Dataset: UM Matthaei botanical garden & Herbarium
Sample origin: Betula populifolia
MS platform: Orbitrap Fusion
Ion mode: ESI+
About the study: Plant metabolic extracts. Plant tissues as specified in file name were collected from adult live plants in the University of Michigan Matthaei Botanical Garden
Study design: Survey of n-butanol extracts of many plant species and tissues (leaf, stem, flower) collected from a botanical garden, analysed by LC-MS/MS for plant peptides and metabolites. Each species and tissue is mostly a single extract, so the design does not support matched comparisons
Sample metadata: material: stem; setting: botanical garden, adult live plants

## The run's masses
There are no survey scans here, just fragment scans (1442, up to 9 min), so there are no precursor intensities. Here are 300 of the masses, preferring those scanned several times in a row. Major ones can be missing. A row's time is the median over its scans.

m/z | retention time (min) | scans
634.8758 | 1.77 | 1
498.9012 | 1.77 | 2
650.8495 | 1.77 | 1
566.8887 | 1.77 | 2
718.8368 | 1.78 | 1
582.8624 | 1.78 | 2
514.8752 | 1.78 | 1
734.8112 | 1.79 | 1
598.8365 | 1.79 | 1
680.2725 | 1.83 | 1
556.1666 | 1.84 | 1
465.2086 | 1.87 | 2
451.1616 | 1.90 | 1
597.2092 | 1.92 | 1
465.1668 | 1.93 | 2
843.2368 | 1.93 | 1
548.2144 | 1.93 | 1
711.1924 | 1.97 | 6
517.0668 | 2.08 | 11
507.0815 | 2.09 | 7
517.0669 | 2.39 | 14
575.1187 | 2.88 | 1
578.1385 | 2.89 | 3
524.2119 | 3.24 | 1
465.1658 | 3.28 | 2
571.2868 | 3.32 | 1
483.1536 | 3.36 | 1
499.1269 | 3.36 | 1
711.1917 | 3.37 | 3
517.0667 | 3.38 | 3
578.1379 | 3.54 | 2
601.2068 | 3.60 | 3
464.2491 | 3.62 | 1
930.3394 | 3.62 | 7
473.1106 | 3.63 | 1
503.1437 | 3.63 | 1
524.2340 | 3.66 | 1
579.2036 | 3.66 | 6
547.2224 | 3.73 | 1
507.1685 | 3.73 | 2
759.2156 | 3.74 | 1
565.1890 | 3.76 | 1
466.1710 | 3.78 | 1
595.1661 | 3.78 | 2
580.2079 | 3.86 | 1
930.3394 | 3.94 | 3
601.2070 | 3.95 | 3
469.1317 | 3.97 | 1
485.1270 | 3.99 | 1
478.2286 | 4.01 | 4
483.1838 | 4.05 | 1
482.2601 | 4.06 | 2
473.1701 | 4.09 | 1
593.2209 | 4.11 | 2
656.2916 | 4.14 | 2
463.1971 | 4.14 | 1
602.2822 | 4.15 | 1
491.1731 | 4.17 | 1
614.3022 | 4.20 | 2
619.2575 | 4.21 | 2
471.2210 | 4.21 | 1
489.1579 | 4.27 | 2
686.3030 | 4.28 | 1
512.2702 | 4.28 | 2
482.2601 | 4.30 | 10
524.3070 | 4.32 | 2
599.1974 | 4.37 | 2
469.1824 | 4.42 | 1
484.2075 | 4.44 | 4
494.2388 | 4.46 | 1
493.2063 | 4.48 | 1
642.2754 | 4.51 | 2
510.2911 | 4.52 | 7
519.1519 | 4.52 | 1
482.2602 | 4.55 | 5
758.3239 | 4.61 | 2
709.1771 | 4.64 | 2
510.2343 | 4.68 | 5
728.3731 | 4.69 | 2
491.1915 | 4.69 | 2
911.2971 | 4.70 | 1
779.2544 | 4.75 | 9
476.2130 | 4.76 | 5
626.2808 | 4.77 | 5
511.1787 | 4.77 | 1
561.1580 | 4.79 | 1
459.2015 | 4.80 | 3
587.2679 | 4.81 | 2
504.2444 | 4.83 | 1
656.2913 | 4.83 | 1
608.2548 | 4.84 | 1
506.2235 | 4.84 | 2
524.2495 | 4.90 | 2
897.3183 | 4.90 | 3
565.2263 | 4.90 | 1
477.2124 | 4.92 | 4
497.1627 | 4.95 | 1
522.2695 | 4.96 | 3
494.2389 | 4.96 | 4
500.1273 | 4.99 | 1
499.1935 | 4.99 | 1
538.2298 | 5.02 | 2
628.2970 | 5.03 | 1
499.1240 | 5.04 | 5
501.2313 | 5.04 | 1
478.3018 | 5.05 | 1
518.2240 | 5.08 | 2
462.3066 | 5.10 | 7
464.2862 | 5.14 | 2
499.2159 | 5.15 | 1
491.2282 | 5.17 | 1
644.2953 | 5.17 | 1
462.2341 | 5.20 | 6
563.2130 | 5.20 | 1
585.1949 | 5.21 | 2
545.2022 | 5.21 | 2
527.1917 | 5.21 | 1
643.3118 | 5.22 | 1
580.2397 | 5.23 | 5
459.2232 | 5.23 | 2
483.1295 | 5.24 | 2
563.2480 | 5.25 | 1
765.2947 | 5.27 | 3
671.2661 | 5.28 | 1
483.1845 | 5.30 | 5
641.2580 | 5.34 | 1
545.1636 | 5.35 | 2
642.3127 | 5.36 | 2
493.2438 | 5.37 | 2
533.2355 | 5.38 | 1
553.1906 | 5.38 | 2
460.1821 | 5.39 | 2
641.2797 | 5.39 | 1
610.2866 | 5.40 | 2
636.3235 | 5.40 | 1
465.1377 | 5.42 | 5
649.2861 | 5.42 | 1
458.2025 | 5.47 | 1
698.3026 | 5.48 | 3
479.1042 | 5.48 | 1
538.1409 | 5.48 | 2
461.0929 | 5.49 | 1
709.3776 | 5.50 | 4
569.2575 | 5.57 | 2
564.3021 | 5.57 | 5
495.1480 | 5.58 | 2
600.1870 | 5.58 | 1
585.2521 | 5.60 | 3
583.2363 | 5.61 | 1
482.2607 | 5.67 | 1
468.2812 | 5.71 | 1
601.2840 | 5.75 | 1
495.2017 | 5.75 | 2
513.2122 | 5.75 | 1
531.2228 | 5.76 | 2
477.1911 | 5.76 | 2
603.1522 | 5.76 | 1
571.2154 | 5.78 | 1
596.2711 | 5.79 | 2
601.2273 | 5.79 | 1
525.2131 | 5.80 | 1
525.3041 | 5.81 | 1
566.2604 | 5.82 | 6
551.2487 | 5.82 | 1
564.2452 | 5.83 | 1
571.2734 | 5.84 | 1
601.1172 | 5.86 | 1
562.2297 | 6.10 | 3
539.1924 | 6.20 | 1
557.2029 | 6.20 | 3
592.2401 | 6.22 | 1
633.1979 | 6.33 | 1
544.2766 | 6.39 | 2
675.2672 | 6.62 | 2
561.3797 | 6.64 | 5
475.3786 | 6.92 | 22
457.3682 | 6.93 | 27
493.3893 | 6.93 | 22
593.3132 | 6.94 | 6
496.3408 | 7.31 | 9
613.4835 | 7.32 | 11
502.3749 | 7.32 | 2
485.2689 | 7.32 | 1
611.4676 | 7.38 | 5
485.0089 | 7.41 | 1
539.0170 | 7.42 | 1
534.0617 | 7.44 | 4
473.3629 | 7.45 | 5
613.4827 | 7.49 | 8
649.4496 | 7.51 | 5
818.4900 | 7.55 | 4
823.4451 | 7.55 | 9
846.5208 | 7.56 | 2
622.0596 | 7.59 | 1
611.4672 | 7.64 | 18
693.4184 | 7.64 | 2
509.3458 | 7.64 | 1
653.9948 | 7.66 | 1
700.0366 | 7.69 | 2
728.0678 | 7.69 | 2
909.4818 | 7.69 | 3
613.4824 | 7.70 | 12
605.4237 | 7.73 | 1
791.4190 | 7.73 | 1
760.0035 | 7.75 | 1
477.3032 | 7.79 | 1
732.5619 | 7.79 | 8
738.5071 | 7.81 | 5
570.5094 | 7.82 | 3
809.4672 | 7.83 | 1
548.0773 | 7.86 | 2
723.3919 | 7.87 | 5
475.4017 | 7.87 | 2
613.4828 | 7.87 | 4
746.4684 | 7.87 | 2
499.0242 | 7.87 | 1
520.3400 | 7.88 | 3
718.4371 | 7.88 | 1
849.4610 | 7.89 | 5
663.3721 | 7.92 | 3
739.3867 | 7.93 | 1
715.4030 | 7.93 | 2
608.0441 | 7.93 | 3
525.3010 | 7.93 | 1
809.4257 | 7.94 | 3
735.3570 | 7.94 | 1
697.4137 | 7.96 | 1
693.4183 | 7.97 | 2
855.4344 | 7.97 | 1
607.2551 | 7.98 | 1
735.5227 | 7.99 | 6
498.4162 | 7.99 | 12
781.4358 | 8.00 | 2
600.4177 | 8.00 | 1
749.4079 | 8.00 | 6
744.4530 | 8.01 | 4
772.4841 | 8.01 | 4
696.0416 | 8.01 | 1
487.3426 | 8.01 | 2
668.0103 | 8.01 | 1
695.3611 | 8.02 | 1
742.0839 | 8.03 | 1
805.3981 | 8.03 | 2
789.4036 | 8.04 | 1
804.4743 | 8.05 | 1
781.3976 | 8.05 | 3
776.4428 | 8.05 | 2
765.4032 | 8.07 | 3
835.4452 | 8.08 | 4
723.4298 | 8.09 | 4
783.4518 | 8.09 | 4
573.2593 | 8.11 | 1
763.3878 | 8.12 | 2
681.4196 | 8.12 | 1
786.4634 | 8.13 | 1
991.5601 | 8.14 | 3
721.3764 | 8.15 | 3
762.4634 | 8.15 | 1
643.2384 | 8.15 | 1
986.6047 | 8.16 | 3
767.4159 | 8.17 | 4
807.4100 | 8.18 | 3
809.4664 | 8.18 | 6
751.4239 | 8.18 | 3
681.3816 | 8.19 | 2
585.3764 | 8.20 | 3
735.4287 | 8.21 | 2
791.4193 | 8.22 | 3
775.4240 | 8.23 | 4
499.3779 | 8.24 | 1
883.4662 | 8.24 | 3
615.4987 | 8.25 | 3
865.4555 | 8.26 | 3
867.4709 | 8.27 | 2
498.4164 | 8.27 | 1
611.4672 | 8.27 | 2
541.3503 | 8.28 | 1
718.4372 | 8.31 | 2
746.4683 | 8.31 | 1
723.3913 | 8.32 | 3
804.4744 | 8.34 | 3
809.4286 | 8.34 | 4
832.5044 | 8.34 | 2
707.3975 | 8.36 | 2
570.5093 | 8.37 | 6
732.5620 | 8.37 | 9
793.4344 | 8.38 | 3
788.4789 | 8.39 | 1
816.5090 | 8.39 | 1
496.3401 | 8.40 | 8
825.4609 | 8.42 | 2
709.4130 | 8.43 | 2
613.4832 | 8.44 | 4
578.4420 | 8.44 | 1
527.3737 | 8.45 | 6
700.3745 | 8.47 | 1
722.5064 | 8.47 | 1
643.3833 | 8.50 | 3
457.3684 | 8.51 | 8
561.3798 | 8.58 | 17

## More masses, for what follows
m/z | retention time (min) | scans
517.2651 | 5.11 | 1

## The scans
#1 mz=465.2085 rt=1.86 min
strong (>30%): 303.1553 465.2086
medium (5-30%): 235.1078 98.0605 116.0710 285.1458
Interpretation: Tentatively COC1=C(NC(CCC(N)=O)COC2OC(CO)C(O)C(O)C2O)CC(O)(CO)CC1=O or a related isomer (C19H32N2O11, [M+H]+).
Annotated peaks:
- m/z 98.0605 C5H8NO+
- m/z 116.0710 C5H10NO2+
- m/z 235.1078 C12H15N2O3+
- m/z 285.1458 C13H21N2O5+
- m/z 303.1553 C13H23N2O6+
- m/z 465.2086 C19H33N2O11+ precursor
Candidates for C19H32N2O11 [M+H]+, with the chance of each:
- COC1=C(NC(CCC(N)=O)COC2OC(CO)C(O)C(O)C2O)CC(O)(CO)CC1=O (0.38)
- COC1=C(NC(CCC(N)=O)COC2C(CO)OC(O)C(O)C2O)CC(O)(CO)CC1=O (0.18)
- COC1=C(NC(CO)CCC(N)=O)CC(CO)(OC2C(CO)OC(O)C(O)C2O)CC1=O (0.03)
- other (0.41)

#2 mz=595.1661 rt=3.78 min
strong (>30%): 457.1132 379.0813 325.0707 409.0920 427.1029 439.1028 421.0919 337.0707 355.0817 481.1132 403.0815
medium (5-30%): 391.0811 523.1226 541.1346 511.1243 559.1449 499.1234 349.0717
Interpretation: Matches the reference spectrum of Vicenin 2. Formula C27H30O15, ion [M+H]+, structure O=c1cc(-c2ccc(O)cc2)oc2c(C3OC(CO)C(O)C(O)C3O)c(O)c(C3OC(CO)C(O)C(O)C3O)c(O)c12. Isomers are not excluded. Compound class: Phenylpropanoids and polyketides > Flavonoids.
Annotated peaks:
- m/z 325.0707 C18H13O6+
- m/z 337.0707 C19H13O6+
- m/z 355.0817 C19H15O7+
- m/z 427.1029 C22H19O9+
- m/z 457.1132 C23H21O10+
- m/z 481.1132 C25H21O10+
- m/z 499.1234 C25H23O11+
- m/z 511.1243 C26H23O11+
- m/z 523.1226 C27H23O11+
- m/z 541.1346 C27H25O12+ (3 H2O lost)
- m/z 559.1449 C27H27O13+ (2 H2O lost)

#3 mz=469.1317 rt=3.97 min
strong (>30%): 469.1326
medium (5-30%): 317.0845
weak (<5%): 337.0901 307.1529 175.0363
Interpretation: Likely Gaultherin, COC(=O)c1ccccc1OC1OC(COC2OCC(O)C(O)C2O)C(O)C(O)C1O or a close isomer (C19H26O12, [M+Na]+). Class: Organooxygen compounds.
Annotated peaks:
- m/z 175.0363 C8H8NaO3+
- m/z 317.0845 C11H18NaO9+
- m/z 337.0901 C14H18NaO8+
- m/z 469.1326 C19H26NaO12+ precursor
Candidates for C19H26O12 [M+Na]+, with the chance of each:
- Gaultherin, COC(=O)c1ccccc1OC1OC(COC2OCC(O)C(O)C2O)C(O)C(O)C1O (0.39)
- other (0.61)

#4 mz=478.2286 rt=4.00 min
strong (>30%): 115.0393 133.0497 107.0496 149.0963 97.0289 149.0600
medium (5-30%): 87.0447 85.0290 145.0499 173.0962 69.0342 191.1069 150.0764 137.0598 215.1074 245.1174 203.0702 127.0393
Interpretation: C21H32O11, [M+NH4]+, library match (level 2). SMILES CC(CCc1ccc(O)cc1)OC1OC(COC2OCC(O)(CO)C2O)C(O)C(O)C1O No standard was run, so an isomer is possible. Compound class: Lipids and lipid-like molecules > Fatty Acyls.
Annotated peaks:
- m/z 69.0342 C4H5O+
- m/z 85.0290 C4H5O2+
- m/z 87.0447 C4H7O2+
- m/z 97.0289 C5H5O2+
- m/z 107.0496 C7H7O+
- m/z 115.0393 C5H7O3+
- m/z 127.0393 C6H7O3+
- m/z 133.0497 C5H9O4+
- m/z 145.0499 C6H9O4+
- m/z 149.0600 C9H9O2+
- m/z 149.0963 C10H13O+
- m/z 150.0764 C5H12NO4+
- m/z 173.0962 C12H13O+
- m/z 191.1069 C12H15O2+
- m/z 203.0702 C12H11O3+
- m/z 215.1074 C14H15O2+
- m/z 245.1174 C15H17O3+

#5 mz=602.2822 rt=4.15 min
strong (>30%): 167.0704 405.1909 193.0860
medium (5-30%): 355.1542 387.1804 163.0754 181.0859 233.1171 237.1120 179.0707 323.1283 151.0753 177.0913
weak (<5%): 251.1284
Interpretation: Tentatively COc1cc(CC(CO)C(COC2OC(CO)C(O)C(O)C2O)Cc2cc(OC)c(O)c(OC)c2)cc(OC)c1O or a related isomer (C28H40O13, [M+NH4]+). Class: Lignan glycosides.
Annotated peaks:
- m/z 151.0753 C9H11O2+
- m/z 163.0754 C10H11O2+
- m/z 167.0704 C9H11O3+
- m/z 177.0913 C11H13O2+
- m/z 179.0707 C10H11O3+
- m/z 181.0859 C10H13O3+
- m/z 193.0860 C11H13O3+
- m/z 233.1171 C14H17O3+
- m/z 237.1120 C13H17O4+
- m/z 251.1284 C14H19O4+
- m/z 323.1283 C20H19O4+
- m/z 405.1909 C22H29O7+
Candidates for C28H40O13 [M+NH4]+, with the chance of each:
- COc1cc(CC(CO)C(COC2OC(CO)C(O)C(O)C2O)Cc2cc(OC)c(O)c(OC)c2)cc(OC)c1O (0.23)
- COCC(Cc1cc(OC)c(O)c(OC)c1)C(COC1OC(CO)C(O)C(O)C1O)Cc1cc(O)c(O)c(OC)c1 (0.04)
- COc1cc(CC(CO)C(CO)Cc2cc(OC)c(OC3OC(CO)C(O)C(O)C3O)c(OC)c2)cc(OC)c1O (0.03)
- other (0.70)

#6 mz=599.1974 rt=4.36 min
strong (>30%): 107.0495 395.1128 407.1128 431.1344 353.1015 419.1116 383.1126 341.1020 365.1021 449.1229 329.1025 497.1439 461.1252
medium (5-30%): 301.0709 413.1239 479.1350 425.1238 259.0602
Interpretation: [M+H]+ of C27H34O15; best candidate, uncertain: Phloretin + C-Hex, C-Hex, O=C(CCc1ccc(O)cc1)c1c(O)c(C2OC(CO)C(O)C(O)C2O)c(O)c(C2OC(CO)C(O)C(O)C2O)c1O. Class: Linear 1,3-diarylpropanoids.
Annotated peaks:
- m/z 107.0495 C7H7O+
- m/z 259.0602 C14H11O5+
- m/z 301.0709 C16H13O6+
- m/z 329.1025 C18H17O6+
- m/z 341.1020 C19H17O6+
- m/z 419.1116 C24H19O7+
- m/z 431.1344 C22H23O9+
- m/z 449.1229 C25H21O8+
- m/z 479.1350 C26H23O9+
- m/z 497.1439 C26H25O10+
Candidates for C27H34O15 [M+H]+, with the chance of each:
- Phloretin + C-Hex, C-Hex, O=C(CCc1ccc(O)cc1)c1c(O)c(C2OC(CO)C(O)C(O)C2O)c(O)c(C2OC(CO)C(O)C(O)C2O)c1O (0.52)
- O=C(CCc1cc(C2OC(CO)C(O)C(O)C2O)c(O)c(C2OC(CO)C(O)C(O)C2O)c1)c1c(O)cc(O)cc1O (0.03)
- other (0.45)

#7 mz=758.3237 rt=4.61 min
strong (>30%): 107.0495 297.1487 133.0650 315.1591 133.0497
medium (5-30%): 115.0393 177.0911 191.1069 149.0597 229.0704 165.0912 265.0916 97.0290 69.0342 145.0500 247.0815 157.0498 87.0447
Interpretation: Tentatively O=C(CCc1ccc(O)cc1)CC(CCc1ccc(O)cc1)OC1OC(COC2OCC(O)(CO)C2O)C(O)C(O)C1OC1OCC(O)(CO)C1O or a related isomer (C35H48O17, [M+NH4]+). Class: Diarylheptanoids.
Annotated peaks:
- m/z 69.0342 C4H5O+
- m/z 87.0447 C4H7O2+
- m/z 97.0290 C5H5O2+
- m/z 107.0495 C7H7O+
- m/z 115.0393 C5H7O3+
- m/z 133.0497 C5H9O4+
- m/z 133.0650 C9H9O+
- m/z 145.0500 C6H9O4+
- m/z 149.0597 C9H9O2+
- m/z 157.0498 C7H9O4+
- m/z 165.0912 C10H13O2+
- m/z 177.0911 C11H13O2+
- m/z 191.1069 C12H15O2+
- m/z 229.0704 C10H13O6+
- m/z 247.0815 C10H15O7+
- m/z 265.0916 C10H17O8+
- m/z 297.1487 C19H21O3+
- m/z 315.1591 C19H23O4+
Candidates for C35H48O17 [M+NH4]+, with the chance of each:
- O=C(CCc1ccc(O)cc1)CC(CCc1ccc(O)cc1)OC1OC(COC2OCC(O)(CO)C2O)C(O)C(O)C1OC1OCC(O)(CO)C1O (0.10)
- other (0.90)

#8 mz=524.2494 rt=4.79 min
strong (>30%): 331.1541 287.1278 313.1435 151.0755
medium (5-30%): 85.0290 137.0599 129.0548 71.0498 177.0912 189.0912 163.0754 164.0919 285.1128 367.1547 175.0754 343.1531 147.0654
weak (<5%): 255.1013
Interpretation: Level 3: C26H34O10 | [M+NH4]+ | Icariside E4 or isomer | COc1cc(C2Oc3c(OC)cc(CCCO)cc3C2CO)ccc1OC1OC(C)C(O)C(O)C1O. Belongs to Phenylpropanoids and polyketides / 2-arylbenzofuran flavonoids.
Annotated peaks:
- m/z 71.0498 C4H7O+
- m/z 85.0290 C4H5O2+
- m/z 129.0548 C6H9O3+
- m/z 137.0599 C8H9O2+
- m/z 147.0654 C6H11O4+
- m/z 151.0755 C9H11O2+
- m/z 163.0754 C10H11O2+
- m/z 164.0919 C6H14NO4+
- m/z 175.0754 C11H11O2+
- m/z 177.0912 C11H13O2+
- m/z 287.1278 C17H19O4+
- m/z 313.1435 C19H21O4+
- m/z 331.1541 C19H23O5+
- m/z 343.1531 C20H23O5+

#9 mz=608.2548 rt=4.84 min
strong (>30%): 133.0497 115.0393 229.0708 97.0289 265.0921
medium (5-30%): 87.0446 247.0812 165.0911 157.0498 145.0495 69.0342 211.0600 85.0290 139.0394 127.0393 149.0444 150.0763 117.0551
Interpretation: Tentatively C=CCc1ccc(OC2OC(COC3OCC(O)(COC4OCC(O)C(O)C4O)C3O)C(O)C(O)C2O)c(OC)c1 or a related isomer (C26H38O15, [M+NH4]+).
Annotated peaks:
- m/z 69.0342 C4H5O+
- m/z 85.0290 C4H5O2+
- m/z 87.0446 C4H7O2+
- m/z 97.0289 C5H5O2+
- m/z 115.0393 C5H7O3+
- m/z 117.0551 C5H9O3+
- m/z 127.0393 C6H7O3+
- m/z 133.0497 C5H9O4+
- m/z 139.0394 C7H7O3+
- m/z 145.0495 C6H9O4+
- m/z 149.0444 C5H9O5+
- m/z 150.0763 C5H12NO4+
- m/z 157.0498 C7H9O4+
- m/z 165.0911 C10H13O2+
- m/z 211.0600 C10H11O5+
- m/z 229.0708 C10H13O6+
- m/z 247.0812 C10H15O7+
- m/z 265.0921 C10H17O8+

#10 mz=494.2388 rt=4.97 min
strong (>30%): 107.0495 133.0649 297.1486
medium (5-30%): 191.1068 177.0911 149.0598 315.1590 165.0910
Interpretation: 1,7-bis(4-hydroxyphenyl)-5-[(2R,3R,4S,5S,6R)-3,4,5-trihydroxy-6-(hydroxymethyl)oxan-2-yl]oxyheptan-3-one, C25H32O9, [M+NH4]+, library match (level 2). SMILES O=C(CCc1ccc(O)cc1)CC(CCc1ccc(O)cc1)OC1OC(CO)C(O)C(O)C1O Isomers are not excluded. Compound class: Diarylheptanoids.
Annotated peaks:
- m/z 107.0495 C7H7O+
- m/z 133.0649 C9H9O+
- m/z 149.0598 C9H9O2+
- m/z 165.0910 C10H13O2+
- m/z 177.0911 C11H13O2+
- m/z 191.1068 C12H15O2+
- m/z 297.1486 C19H21O3+
- m/z 315.1590 C19H23O4+

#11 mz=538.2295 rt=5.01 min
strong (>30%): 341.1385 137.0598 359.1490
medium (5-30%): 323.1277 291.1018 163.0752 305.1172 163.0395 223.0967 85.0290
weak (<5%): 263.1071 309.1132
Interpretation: Tentatively Matairesinoside, COc1cc(CC2COC(=O)C2Cc2ccc(OC3OC(CO)C(O)C(O)C3O)c(OC)c2)ccc1O or a related isomer (C26H32O11, [M+NH4]+). Class: Lignan glycosides.
Annotated peaks:
- m/z 85.0290 C4H5O2+
- m/z 137.0598 C8H9O2+
- m/z 163.0395 C9H7O3+
- m/z 163.0752 C10H11O2+
- m/z 223.0967 C12H15O4+
- m/z 263.1071 C18H15O2+
- m/z 291.1018 C19H15O3+
- m/z 341.1385 C20H21O5+
- m/z 359.1490 C20H23O6+

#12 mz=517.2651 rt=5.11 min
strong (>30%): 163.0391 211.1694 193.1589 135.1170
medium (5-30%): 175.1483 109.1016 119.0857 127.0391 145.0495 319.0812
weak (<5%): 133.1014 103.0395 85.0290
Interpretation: Tentatively CC1=CC(=O)CC(C)(C)C1CCC(C)OC1OC(CO)C(O)C(OC(=O)CC(C)(O)CC(=O)O)C1O or a related isomer (C25H40O11, [M+H]+).
Annotated peaks:
- m/z 85.0290 C4H5O2+
- m/z 103.0395 C4H7O3+
- m/z 109.1016 C8H13+
- m/z 119.0857 C9H11+
- m/z 127.0391 C6H7O3+
- m/z 133.1014 C10H13+
- m/z 135.1170 C10H15+
- m/z 145.0495 C6H9O4+
- m/z 163.0391 C9H7O3+
- m/z 175.1483 C13H19+
- m/z 193.1589 C13H21O+
- m/z 211.1694 C13H23O2+

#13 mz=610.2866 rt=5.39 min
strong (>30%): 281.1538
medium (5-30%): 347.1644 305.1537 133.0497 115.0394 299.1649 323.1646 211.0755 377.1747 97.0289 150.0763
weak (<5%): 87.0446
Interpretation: Tentatively Aceroside III, OCC1(O)COC(OCC2OC(OC3CCCCc4ccc(O)c(c4)Oc4ccc(cc4)CC3)C(O)C(O)C2O)C1O or a related isomer (C30H40O12, [M+NH4]+).
Annotated peaks:
- m/z 87.0446 C4H7O2+
- m/z 97.0289 C5H5O2+
- m/z 115.0394 C5H7O3+
- m/z 133.0497 C5H9O4+
- m/z 150.0763 C5H12NO4+
- m/z 211.0755 C14H11O2+
- m/z 281.1538 C19H21O2+
- m/z 299.1649 C19H23O3+
- m/z 305.1537 C21H21O2+
- m/z 323.1646 C21H23O3+
Candidates for C30H40O12 [M+NH4]+, with the chance of each:
- Aceroside III, OCC1(O)COC(OCC2OC(OC3CCCCc4ccc(O)c(c4)Oc4ccc(cc4)CC3)C(O)C(O)C2O)C1O (0.34)
- OCC1(O)COC(OCC2OC(OC3CCCCc4ccc(O)c(c4)Oc4cccc(c4)CC3)C(O)C(O)C2O)C1O (0.13)
- other (0.53)

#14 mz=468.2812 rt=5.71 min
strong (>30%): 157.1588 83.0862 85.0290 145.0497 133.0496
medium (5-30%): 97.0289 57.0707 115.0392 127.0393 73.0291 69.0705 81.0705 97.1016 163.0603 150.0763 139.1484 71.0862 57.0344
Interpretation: Tentatively CC(C)=CCCC(C)CCOC1OC(COC2OCC(O)C(O)C2O)C(O)C(O)C1O or a related isomer (C21H38O10, [M+NH4]+).
Annotated peaks:
- m/z 57.0344 C3H5O+
- m/z 57.0707 C4H9+
- m/z 69.0705 C5H9+
- m/z 71.0862 C5H11+
- m/z 73.0291 C3H5O2+
- m/z 81.0705 C6H9+
- m/z 83.0862 C6H11+
- m/z 85.0290 C4H5O2+
- m/z 97.0289 C5H5O2+
- m/z 97.1016 C7H13+
- m/z 115.0392 C5H7O3+
- m/z 127.0393 C6H7O3+
- m/z 133.0496 C5H9O4+
- m/z 139.1484 C10H19+
- m/z 145.0497 C6H9O4+
- m/z 150.0763 C5H12NO4+
- m/z 157.1588 C10H21O+
- m/z 163.0603 C6H11O5+
Candidates for C21H38O10 [M+NH4]+, with the chance of each:
- CC(C)=CCCC(C)CCOC1OC(COC2OCC(O)C(O)C2O)C(O)C(O)C1O (0.18)
- other (0.82)

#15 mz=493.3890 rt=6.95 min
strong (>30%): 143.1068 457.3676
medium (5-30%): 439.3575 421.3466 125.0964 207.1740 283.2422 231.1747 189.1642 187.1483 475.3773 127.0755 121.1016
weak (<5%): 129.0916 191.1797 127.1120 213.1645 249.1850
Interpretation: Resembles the [M+H]+ spectrum of a known compound (CC(C)(O)C1CCC(C)(C2CCC3(C)C2C(O)CC2C4(C)CCC(O)C(C)(C)C4CCC23C)O1, m/z 477.3938); the precursor differs by +O. (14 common, 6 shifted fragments) Likely C30H52O5, observed as [M+H]+. The scaffold is a hypothesis.
Annotated peaks:
- m/z 121.1016 C9H13+
- m/z 125.0964 C8H13O+
- m/z 127.1120 C8H15O+
- m/z 143.1068 C8H15O2+
- m/z 189.1642 C14H21+
- m/z 191.1797 C14H23+
- m/z 207.1740 C14H23O+
- m/z 231.1747 C16H23O+
- m/z 249.1850 C16H25O2+
- m/z 439.3575 C30H47O2+ (3 H2O lost)
- m/z 457.3676 C30H49O3+ (2 H2O lost)
- m/z 475.3773 C30H51O4+ (H2O lost)

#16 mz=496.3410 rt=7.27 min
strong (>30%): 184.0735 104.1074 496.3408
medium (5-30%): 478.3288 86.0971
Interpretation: Fragments are those of a lysophosphatidylcholine. Mass fits LPC 16:0, C24H50NO7P, as [M+H]+. The spectrum gives chain length, not branching or attachment site.
Annotated peaks:
- m/z 86.0971 C5H12N+
- m/z 104.1074 C5H14NO+
- m/z 184.0735 C5H15NO4P+
- m/z 478.3288 C24H49NO6P+ (H2O lost)
- m/z 496.3408 C24H51NO7P+ precursor

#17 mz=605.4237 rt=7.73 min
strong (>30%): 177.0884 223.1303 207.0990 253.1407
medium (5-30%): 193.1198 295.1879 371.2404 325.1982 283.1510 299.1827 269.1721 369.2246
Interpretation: Tentatively Polidocanol, CCCCCCCCCCCCOCCOCCOCCOCCOCCOCCOCCOCCOCCO or a related isomer (C30H62O10, [M+Na]+). Another ion of the same compound would help confirm this.
Annotated peaks:
- m/z 269.1721 C13H26NaO4+
- m/z 299.1827 C14H28NaO5+
- m/z 371.2404 C18H36NaO6+

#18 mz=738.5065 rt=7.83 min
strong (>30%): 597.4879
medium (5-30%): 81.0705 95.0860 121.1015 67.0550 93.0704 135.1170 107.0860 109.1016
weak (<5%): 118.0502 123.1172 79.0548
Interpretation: [M+H]+ of PE 36:5, C41H72NO8P (rule-based lipid annotation). Only the total of carbons and double bonds is known.
Annotated peaks:
- m/z 67.0550 C5H7+
- m/z 79.0548 C6H7+
- m/z 81.0705 C6H9+
- m/z 93.0704 C7H9+
- m/z 95.0860 C7H11+
- m/z 107.0860 C8H11+
- m/z 109.1016 C8H13+
- m/z 118.0502 C4H8NO3+
- m/z 121.1015 C9H13+
- m/z 123.1172 C9H15+
- m/z 135.1170 C10H15+
- m/z 597.4879 C39H65O4+

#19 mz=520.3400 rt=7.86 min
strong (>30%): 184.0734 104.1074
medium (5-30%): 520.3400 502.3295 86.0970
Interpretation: Level 3: LPC 18:2 | C26H50NO7P | [M+H]+. Double-bond position and branching are not determined.
Annotated peaks:
- m/z 86.0970 C5H12N+
- m/z 104.1074 C5H14NO+
- m/z 184.0734 C5H15NO4P+
- m/z 502.3295 C26H49NO6P+ (H2O lost)
- m/z 520.3400 C26H51NO7P+ precursor

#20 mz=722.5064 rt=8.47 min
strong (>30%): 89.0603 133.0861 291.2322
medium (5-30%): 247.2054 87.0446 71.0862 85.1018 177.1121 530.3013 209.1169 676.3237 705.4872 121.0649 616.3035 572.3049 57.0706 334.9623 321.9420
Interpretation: Tentatively CCCCCCCCCc1ccc(OCCOCCOCCOCCOCCOCCOCCOCCOCCOCCOCCO)cc1 or a related isomer (C37H68O12, [M+NH4]+). Class: Phenol ethers.
Annotated peaks:
- m/z 57.0706 C4H9+
- m/z 71.0862 C5H11+
- m/z 85.1018 C6H13+
- m/z 87.0446 C4H7O2+
- m/z 89.0603 C4H9O2+
- m/z 121.0649 C8H9O+
- m/z 133.0861 C6H13O3+
- m/z 177.1121 C8H17O4+
- m/z 209.1169 C12H17O3+
- m/z 247.2054 C17H27O+
- m/z 291.2322 C19H31O2+
Candidates for C37H68O12 [M+NH4]+, with the chance of each:
- CCCCCCCCCc1ccc(OCCOCCOCCOCCOCCOCCOCCOCCOCCOCCOCCO)cc1 (0.37)
- CCCCCCC(C)(C)c1ccc(OCCOCCOCCOCCOCCOCCOCCOCCOCCOCCOCCO)cc1 (0.11)
- CCC(C)CCC(CC)c1ccc(OCCOCCOCCOCCOCCOCCOCCOCCOCCOCCOCCO)cc1 (0.06)
- other (0.46)

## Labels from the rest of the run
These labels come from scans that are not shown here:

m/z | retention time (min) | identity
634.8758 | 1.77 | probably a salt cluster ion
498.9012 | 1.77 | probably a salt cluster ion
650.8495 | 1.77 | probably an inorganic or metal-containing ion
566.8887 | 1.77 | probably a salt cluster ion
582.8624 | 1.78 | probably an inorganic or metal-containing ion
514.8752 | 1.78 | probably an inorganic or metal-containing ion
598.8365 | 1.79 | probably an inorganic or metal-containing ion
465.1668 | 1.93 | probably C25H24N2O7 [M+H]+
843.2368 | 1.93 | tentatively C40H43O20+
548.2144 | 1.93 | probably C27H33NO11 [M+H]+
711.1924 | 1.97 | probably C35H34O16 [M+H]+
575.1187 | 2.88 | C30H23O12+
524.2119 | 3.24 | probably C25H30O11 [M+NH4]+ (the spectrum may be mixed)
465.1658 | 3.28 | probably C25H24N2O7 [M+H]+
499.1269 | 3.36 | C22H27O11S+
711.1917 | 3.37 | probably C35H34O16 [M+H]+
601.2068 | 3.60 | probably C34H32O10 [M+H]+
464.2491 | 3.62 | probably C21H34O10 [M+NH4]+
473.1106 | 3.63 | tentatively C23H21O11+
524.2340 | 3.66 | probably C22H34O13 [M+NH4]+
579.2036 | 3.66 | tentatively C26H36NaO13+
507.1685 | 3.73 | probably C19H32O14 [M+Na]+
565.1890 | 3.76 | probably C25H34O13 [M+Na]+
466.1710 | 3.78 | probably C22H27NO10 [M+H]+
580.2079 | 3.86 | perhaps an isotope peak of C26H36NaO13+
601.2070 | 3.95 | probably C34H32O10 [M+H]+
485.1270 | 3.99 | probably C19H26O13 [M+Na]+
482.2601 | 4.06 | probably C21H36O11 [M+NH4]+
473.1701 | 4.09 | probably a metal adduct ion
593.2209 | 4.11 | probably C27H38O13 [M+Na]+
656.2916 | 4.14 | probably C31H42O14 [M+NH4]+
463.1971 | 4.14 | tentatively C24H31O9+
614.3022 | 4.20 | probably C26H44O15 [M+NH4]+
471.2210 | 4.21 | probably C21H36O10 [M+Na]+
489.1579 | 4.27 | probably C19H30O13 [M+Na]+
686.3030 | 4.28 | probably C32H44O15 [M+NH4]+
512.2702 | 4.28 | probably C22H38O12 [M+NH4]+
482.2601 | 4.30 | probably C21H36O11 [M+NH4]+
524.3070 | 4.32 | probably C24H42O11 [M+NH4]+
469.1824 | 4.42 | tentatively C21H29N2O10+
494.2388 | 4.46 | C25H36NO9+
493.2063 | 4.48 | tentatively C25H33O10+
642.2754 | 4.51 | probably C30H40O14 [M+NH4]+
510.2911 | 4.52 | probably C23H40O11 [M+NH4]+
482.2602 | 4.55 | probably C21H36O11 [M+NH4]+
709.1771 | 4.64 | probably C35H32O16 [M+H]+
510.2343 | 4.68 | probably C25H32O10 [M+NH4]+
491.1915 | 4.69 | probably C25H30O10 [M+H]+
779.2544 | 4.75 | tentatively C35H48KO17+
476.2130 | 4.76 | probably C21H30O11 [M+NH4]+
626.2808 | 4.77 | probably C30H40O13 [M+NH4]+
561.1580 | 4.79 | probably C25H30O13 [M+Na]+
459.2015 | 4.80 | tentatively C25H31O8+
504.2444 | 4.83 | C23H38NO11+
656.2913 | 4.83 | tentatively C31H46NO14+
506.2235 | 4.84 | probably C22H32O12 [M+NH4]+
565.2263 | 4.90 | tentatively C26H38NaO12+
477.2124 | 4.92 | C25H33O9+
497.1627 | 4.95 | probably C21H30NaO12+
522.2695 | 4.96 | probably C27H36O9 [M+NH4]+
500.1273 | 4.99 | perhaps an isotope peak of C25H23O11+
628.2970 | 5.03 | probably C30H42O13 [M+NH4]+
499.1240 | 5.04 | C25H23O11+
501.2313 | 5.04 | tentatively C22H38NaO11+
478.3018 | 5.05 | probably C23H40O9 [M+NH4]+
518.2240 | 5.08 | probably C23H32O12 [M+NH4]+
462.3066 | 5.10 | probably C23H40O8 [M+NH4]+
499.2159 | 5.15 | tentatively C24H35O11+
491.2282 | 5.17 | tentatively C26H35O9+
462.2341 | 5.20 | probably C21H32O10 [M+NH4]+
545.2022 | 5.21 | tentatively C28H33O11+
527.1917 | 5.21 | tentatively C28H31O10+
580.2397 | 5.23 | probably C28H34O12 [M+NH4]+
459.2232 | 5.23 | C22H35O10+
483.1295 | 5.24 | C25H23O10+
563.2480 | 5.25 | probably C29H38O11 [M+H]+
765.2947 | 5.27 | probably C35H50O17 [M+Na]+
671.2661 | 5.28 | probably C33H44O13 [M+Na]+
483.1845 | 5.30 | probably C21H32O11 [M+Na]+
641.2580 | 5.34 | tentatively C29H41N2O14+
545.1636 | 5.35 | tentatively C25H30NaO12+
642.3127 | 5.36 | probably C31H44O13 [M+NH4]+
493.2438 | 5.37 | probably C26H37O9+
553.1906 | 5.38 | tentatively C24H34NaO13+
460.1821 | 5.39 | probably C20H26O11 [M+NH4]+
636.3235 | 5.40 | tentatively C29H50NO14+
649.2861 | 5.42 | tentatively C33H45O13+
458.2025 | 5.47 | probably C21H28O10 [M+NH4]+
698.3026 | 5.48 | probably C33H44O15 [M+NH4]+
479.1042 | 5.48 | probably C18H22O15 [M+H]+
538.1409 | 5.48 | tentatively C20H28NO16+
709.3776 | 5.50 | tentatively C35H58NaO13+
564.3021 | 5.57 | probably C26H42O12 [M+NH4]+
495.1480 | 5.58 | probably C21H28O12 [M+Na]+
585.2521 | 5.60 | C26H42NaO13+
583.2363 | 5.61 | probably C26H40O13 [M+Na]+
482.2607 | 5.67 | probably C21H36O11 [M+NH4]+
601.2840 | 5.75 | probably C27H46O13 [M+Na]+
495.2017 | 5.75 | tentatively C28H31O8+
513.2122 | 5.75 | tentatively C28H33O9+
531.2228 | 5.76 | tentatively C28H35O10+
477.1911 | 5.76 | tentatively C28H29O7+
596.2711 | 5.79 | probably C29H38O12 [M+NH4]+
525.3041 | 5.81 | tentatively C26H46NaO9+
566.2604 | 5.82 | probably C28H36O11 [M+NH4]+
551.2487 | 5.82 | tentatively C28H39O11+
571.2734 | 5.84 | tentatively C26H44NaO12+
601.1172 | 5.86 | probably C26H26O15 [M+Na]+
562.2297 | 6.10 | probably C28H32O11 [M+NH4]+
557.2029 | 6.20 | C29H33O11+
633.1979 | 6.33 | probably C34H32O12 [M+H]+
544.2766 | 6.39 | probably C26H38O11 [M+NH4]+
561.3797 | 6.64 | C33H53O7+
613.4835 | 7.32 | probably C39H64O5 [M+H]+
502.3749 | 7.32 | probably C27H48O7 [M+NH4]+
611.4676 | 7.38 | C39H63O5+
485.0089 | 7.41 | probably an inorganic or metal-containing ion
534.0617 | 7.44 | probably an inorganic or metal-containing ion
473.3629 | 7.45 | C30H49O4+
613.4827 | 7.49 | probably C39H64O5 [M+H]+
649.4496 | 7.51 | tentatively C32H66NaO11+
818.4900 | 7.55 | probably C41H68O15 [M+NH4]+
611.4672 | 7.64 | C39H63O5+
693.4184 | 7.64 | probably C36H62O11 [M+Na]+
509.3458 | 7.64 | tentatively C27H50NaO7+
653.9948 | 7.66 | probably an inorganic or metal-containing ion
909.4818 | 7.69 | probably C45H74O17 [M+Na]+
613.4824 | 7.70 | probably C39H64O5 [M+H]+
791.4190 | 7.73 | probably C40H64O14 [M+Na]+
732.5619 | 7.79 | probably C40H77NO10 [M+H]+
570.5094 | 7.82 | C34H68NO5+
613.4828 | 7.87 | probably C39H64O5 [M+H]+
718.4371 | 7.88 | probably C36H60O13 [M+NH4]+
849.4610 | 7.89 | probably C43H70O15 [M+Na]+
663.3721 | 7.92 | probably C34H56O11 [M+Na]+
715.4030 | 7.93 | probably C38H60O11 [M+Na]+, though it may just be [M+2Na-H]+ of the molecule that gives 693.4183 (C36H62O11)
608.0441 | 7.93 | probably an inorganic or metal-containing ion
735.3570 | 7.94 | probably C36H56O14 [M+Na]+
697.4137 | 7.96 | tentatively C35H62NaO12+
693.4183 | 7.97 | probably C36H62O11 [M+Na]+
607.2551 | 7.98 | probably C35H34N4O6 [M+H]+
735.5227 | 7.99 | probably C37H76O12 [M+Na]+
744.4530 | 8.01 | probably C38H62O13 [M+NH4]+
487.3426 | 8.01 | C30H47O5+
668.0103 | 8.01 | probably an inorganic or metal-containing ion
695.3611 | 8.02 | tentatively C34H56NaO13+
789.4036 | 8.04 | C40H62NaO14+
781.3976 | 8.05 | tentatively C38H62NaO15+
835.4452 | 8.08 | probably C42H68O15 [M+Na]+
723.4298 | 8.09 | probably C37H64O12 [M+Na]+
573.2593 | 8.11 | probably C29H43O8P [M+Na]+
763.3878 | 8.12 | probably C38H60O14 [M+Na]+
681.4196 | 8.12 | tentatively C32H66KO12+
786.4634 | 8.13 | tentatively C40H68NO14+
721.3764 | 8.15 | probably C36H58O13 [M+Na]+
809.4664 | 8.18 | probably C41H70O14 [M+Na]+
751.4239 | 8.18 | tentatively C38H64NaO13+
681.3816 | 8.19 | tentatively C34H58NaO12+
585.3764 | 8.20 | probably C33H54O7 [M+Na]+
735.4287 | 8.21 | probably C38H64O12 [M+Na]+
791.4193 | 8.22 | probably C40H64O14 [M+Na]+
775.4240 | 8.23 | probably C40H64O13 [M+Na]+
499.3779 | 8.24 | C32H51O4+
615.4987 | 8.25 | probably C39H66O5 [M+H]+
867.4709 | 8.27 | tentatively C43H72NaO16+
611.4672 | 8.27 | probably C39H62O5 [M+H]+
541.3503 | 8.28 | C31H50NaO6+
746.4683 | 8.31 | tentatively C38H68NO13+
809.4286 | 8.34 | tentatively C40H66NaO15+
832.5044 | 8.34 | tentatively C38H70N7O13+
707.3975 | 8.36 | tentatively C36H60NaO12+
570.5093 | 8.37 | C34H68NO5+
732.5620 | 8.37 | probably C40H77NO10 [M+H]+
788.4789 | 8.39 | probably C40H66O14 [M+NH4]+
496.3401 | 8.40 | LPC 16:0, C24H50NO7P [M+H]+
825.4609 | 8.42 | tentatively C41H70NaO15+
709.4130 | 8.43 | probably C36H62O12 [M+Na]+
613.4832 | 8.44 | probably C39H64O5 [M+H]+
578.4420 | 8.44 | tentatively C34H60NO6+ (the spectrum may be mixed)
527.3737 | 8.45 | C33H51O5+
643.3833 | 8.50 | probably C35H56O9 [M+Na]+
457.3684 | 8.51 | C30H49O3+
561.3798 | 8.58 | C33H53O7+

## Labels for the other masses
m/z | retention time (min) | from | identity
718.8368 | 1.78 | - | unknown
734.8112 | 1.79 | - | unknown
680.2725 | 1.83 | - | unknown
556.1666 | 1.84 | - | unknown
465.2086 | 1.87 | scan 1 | tentatively COC1=C(NC(CCC(N)=O)COC2OC(CO)C(O)C(O)C2O)CC(O)(CO)CC1=O or an isomer, C19H32N2O11 [M+H]+
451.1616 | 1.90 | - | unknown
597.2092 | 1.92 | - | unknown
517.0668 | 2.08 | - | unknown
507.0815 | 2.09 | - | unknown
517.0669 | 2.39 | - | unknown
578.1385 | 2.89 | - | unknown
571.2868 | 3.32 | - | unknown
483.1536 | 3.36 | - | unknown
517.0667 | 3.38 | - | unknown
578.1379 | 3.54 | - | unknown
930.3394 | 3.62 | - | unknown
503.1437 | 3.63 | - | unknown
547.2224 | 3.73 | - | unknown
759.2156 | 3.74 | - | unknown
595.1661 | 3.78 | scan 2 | putatively Vicenin 2, C27H30O15 [M+H]+
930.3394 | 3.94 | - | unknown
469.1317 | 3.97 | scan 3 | likely Gaultherin or an isomer, C19H26O12 [M+Na]+
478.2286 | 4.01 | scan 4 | putatively CC(CCc1ccc(O)cc1)OC1OC(COC2OCC(O)(CO)C2O)C(O)C(O)C1O or an isomer, C21H32O11 [M+NH4]+
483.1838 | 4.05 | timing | probably [M+Na]+ of the molecule that gives 478.2286 (C21H32O11)
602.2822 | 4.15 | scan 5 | tentatively COc1cc(CC(CO)C(COC2OC(CO)C(O)C(O)C2O)Cc2cc(OC)c(O)c(OC)c2)cc(OC)c1O or an isomer, C28H40O13 [M+NH4]+
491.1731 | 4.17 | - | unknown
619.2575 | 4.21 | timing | probably [M+Na]+ of the molecule that gives 614.3022 (C26H44O15)
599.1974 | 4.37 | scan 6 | tentatively Phloretin + C-Hex, C-Hex, C27H34O15 [M+H]+
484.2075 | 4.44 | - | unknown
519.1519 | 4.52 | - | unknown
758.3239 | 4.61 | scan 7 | tentatively O=C(CCc1ccc(O)cc1)CC(CCc1ccc(O)cc1)OC1OC(COC2OCC(O)(CO)C2O)C(O)C(O)C1OC1OCC(O)(CO)C1O or an isomer, C35H48O17 [M+NH4]+
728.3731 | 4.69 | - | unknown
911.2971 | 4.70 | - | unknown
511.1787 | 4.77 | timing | probably [M+Na]+ of the molecule that gives 506.2235 (C22H32O12)
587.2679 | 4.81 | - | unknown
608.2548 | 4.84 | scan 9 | tentatively C=CCc1ccc(OC2OC(COC3OCC(O)(COC4OCC(O)C(O)C4O)C3O)C(O)C(O)C2O)c(OC)c1 or an isomer, C26H38O15 [M+NH4]+
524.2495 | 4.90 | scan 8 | tentatively Icariside E4 or an isomer, C26H34O10 [M+NH4]+
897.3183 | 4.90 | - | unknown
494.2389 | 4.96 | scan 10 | putatively 1,7-bis(4-hydroxyphenyl)-5-[(2R,3R,4S,5S,6R)-3,4,5-trihydroxy-6-(hydroxymethyl)oxan-2-yl]oxyheptan-3-one or an isomer, C25H32O9 [M+NH4]+
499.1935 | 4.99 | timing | probably [M+Na]+ of the molecule that gives 494.2389 (C25H32O9)
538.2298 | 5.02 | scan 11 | tentatively Matairesinoside or an isomer, C26H32O11 [M+NH4]+
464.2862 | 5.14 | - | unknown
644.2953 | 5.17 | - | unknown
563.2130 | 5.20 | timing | probably [M+H]+ of the molecule that gives 580.2397 (C28H34O12)
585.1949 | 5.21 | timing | probably [M+Na]+ of the molecule that gives 580.2397 (C28H34O12)
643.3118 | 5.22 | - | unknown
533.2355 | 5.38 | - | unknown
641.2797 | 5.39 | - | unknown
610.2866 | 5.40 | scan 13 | tentatively Aceroside III or an isomer, C30H40O12 [M+NH4]+
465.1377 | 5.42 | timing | probably [M+Na]+ of the molecule that gives 460.1821 (C20H26O11)
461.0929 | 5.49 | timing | probably [M+H-H2O]+ of the molecule that gives 479.1042 (C18H22O15)
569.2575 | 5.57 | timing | probably [M+Na]+ of the molecule that gives 564.3021 (C26H42O12)
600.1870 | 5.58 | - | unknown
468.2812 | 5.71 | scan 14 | tentatively CC(C)=CCCC(C)CCOC1OC(COC2OCC(O)C(O)C2O)C(O)C(O)C1O or an isomer, C21H38O10 [M+NH4]+
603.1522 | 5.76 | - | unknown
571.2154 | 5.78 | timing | probably [M+Na]+ of the molecule that gives 566.2604 (C28H36O11)
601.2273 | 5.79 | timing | probably [M+Na]+ of the molecule that gives 596.2711 (C29H38O12)
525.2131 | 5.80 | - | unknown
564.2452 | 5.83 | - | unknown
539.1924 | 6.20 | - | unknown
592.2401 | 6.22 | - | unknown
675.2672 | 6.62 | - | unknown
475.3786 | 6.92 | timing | probably [M+H-H2O]+ of the molecule that gives 493.3893 (C30H52O5)
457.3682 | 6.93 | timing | probably [M+H-2H2O]+ of the molecule that gives 493.3893 (C30H52O5)
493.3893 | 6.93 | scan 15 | probably C30H52O5 [M+H]+
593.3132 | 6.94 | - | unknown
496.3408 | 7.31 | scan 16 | LPC 16:0, C24H50NO7P [M+H]+
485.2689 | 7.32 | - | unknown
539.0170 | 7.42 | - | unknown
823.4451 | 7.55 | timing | probably [M+Na]+ of the molecule that gives 818.4900 (C41H68O15)
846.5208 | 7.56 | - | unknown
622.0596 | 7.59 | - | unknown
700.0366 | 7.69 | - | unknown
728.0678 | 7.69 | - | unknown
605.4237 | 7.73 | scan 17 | tentatively Polidocanol or an isomer, C30H62O10 [M+Na]+, usually a lab contaminant
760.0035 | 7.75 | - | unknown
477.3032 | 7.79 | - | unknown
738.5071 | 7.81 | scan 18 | PE 36:5, C41H72NO8P [M+H]+
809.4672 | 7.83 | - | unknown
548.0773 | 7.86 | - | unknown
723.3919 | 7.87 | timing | probably [M+Na]+ of the molecule that gives 718.4371 (C36H60O13)
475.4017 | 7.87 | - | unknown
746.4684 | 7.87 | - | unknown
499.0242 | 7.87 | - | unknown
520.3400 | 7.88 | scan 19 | LPC 18:2, C26H50NO7P [M+H]+
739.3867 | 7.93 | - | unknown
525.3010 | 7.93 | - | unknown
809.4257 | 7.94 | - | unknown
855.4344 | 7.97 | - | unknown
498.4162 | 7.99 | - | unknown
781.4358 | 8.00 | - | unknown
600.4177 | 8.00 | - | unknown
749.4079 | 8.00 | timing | probably [M+Na]+ of the molecule that gives 744.4530 (C38H62O13)
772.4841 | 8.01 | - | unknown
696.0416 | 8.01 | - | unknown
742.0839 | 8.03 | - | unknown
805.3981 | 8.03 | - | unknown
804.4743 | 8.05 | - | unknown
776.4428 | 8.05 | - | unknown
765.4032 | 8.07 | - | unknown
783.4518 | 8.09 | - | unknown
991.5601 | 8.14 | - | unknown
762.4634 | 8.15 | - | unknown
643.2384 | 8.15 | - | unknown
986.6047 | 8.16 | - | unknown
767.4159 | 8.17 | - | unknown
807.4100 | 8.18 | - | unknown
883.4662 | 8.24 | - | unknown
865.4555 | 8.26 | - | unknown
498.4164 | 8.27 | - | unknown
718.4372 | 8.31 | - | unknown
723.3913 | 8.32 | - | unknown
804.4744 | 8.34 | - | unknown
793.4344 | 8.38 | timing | probably [M+Na]+ of the molecule that gives 788.4789 (C40H66O14)
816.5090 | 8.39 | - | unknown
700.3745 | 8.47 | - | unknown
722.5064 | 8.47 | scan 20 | tentatively CCCCCCCCCc1ccc(OCCOCCOCCOCCOCCOCCOCCOCCOCCOCCOCCO)cc1 or an isomer, C37H68O12 [M+NH4]+, usually a lab contaminant
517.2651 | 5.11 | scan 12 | tentatively CC1=CC(=O)CC(C)(C)C1CCC(C)OC1OC(CO)C(O)C(OC(=O)CC(C)(O)CC(=O)O)C1O or an isomer, C25H40O11 [M+H]+

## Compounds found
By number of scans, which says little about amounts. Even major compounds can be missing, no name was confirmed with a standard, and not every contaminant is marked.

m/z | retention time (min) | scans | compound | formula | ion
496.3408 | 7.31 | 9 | LPC 16:0 | C24H50NO7P | [M+H]+
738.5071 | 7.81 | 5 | PE 36:5 | C41H72NO8P | [M+H]+
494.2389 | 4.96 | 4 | putatively 1,7-bis(4-hydroxyphenyl)-5-[(2R,3R,4S,5S,6R)-3,4,5-trihydroxy-6-(hydroxymethyl)oxan-2-yl]oxyheptan-3-one or an isomer | C25H32O9 | [M+NH4]+
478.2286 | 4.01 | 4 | putatively CC(CCc1ccc(O)cc1)OC1OC(COC2OCC(O)(CO)C2O)C(O)C(O)C1O or an isomer | C21H32O11 | [M+NH4]+
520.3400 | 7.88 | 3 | LPC 18:2 | C26H50NO7P | [M+H]+
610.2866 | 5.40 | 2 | tentatively Aceroside III or an isomer | C30H40O12 | [M+NH4]+
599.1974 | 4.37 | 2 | tentatively Phloretin + C-Hex, C-Hex | C27H34O15 | [M+H]+
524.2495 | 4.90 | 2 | tentatively Icariside E4 or an isomer | C26H34O10 | [M+NH4]+
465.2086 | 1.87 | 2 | tentatively COC1=C(NC(CCC(N)=O)COC2OC(CO)C(O)C(O)C2O)CC(O)(CO)CC1=O or an isomer | C19H32N2O11 | [M+H]+
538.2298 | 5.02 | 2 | tentatively Matairesinoside or an isomer | C26H32O11 | [M+NH4]+
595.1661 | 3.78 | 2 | putatively Vicenin 2 | C27H30O15 | [M+H]+
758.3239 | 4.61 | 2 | tentatively O=C(CCc1ccc(O)cc1)CC(CCc1ccc(O)cc1)OC1OC(COC2OCC(O)(CO)C2O)C(O)C(O)C1OC1OCC(O)(CO)C1O or an isomer | C35H48O17 | [M+NH4]+
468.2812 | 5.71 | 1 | tentatively CC(C)=CCCC(C)CCOC1OC(COC2OCC(O)C(O)C2O)C(O)C(O)C1O or an isomer | C21H38O10 | [M+NH4]+
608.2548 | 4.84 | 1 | tentatively C=CCc1ccc(OC2OC(COC3OCC(O)(COC4OCC(O)C(O)C4O)C3O)C(O)C(O)C2O)c(OC)c1 or an isomer | C26H38O15 | [M+NH4]+
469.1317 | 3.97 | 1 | likely Gaultherin or an isomer | C19H26O12 | [M+Na]+
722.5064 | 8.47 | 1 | tentatively CCCCCCCCCc1ccc(OCCOCCOCCOCCOCCOCCOCCOCCOCCOCCOCCO)cc1 or an isomer, usually a lab contaminant | C37H68O12 | [M+NH4]+
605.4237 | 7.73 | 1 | tentatively Polidocanol or an isomer, usually a lab contaminant | C30H62O10 | [M+Na]+
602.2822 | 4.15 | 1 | tentatively COc1cc(CC(CO)C(COC2OC(CO)C(O)C(O)C2O)Cc2cc(OC)c(O)c(OC)c2)cc(OC)c1O or an isomer | C28H40O13 | [M+NH4]+
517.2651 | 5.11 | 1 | tentatively CC1=CC(=O)CC(C)(C)C1CCC(C)OC1OC(CO)C(O)C(OC(=O)CC(C)(O)CC(=O)O)C1O or an isomer | C25H40O11 | [M+H]+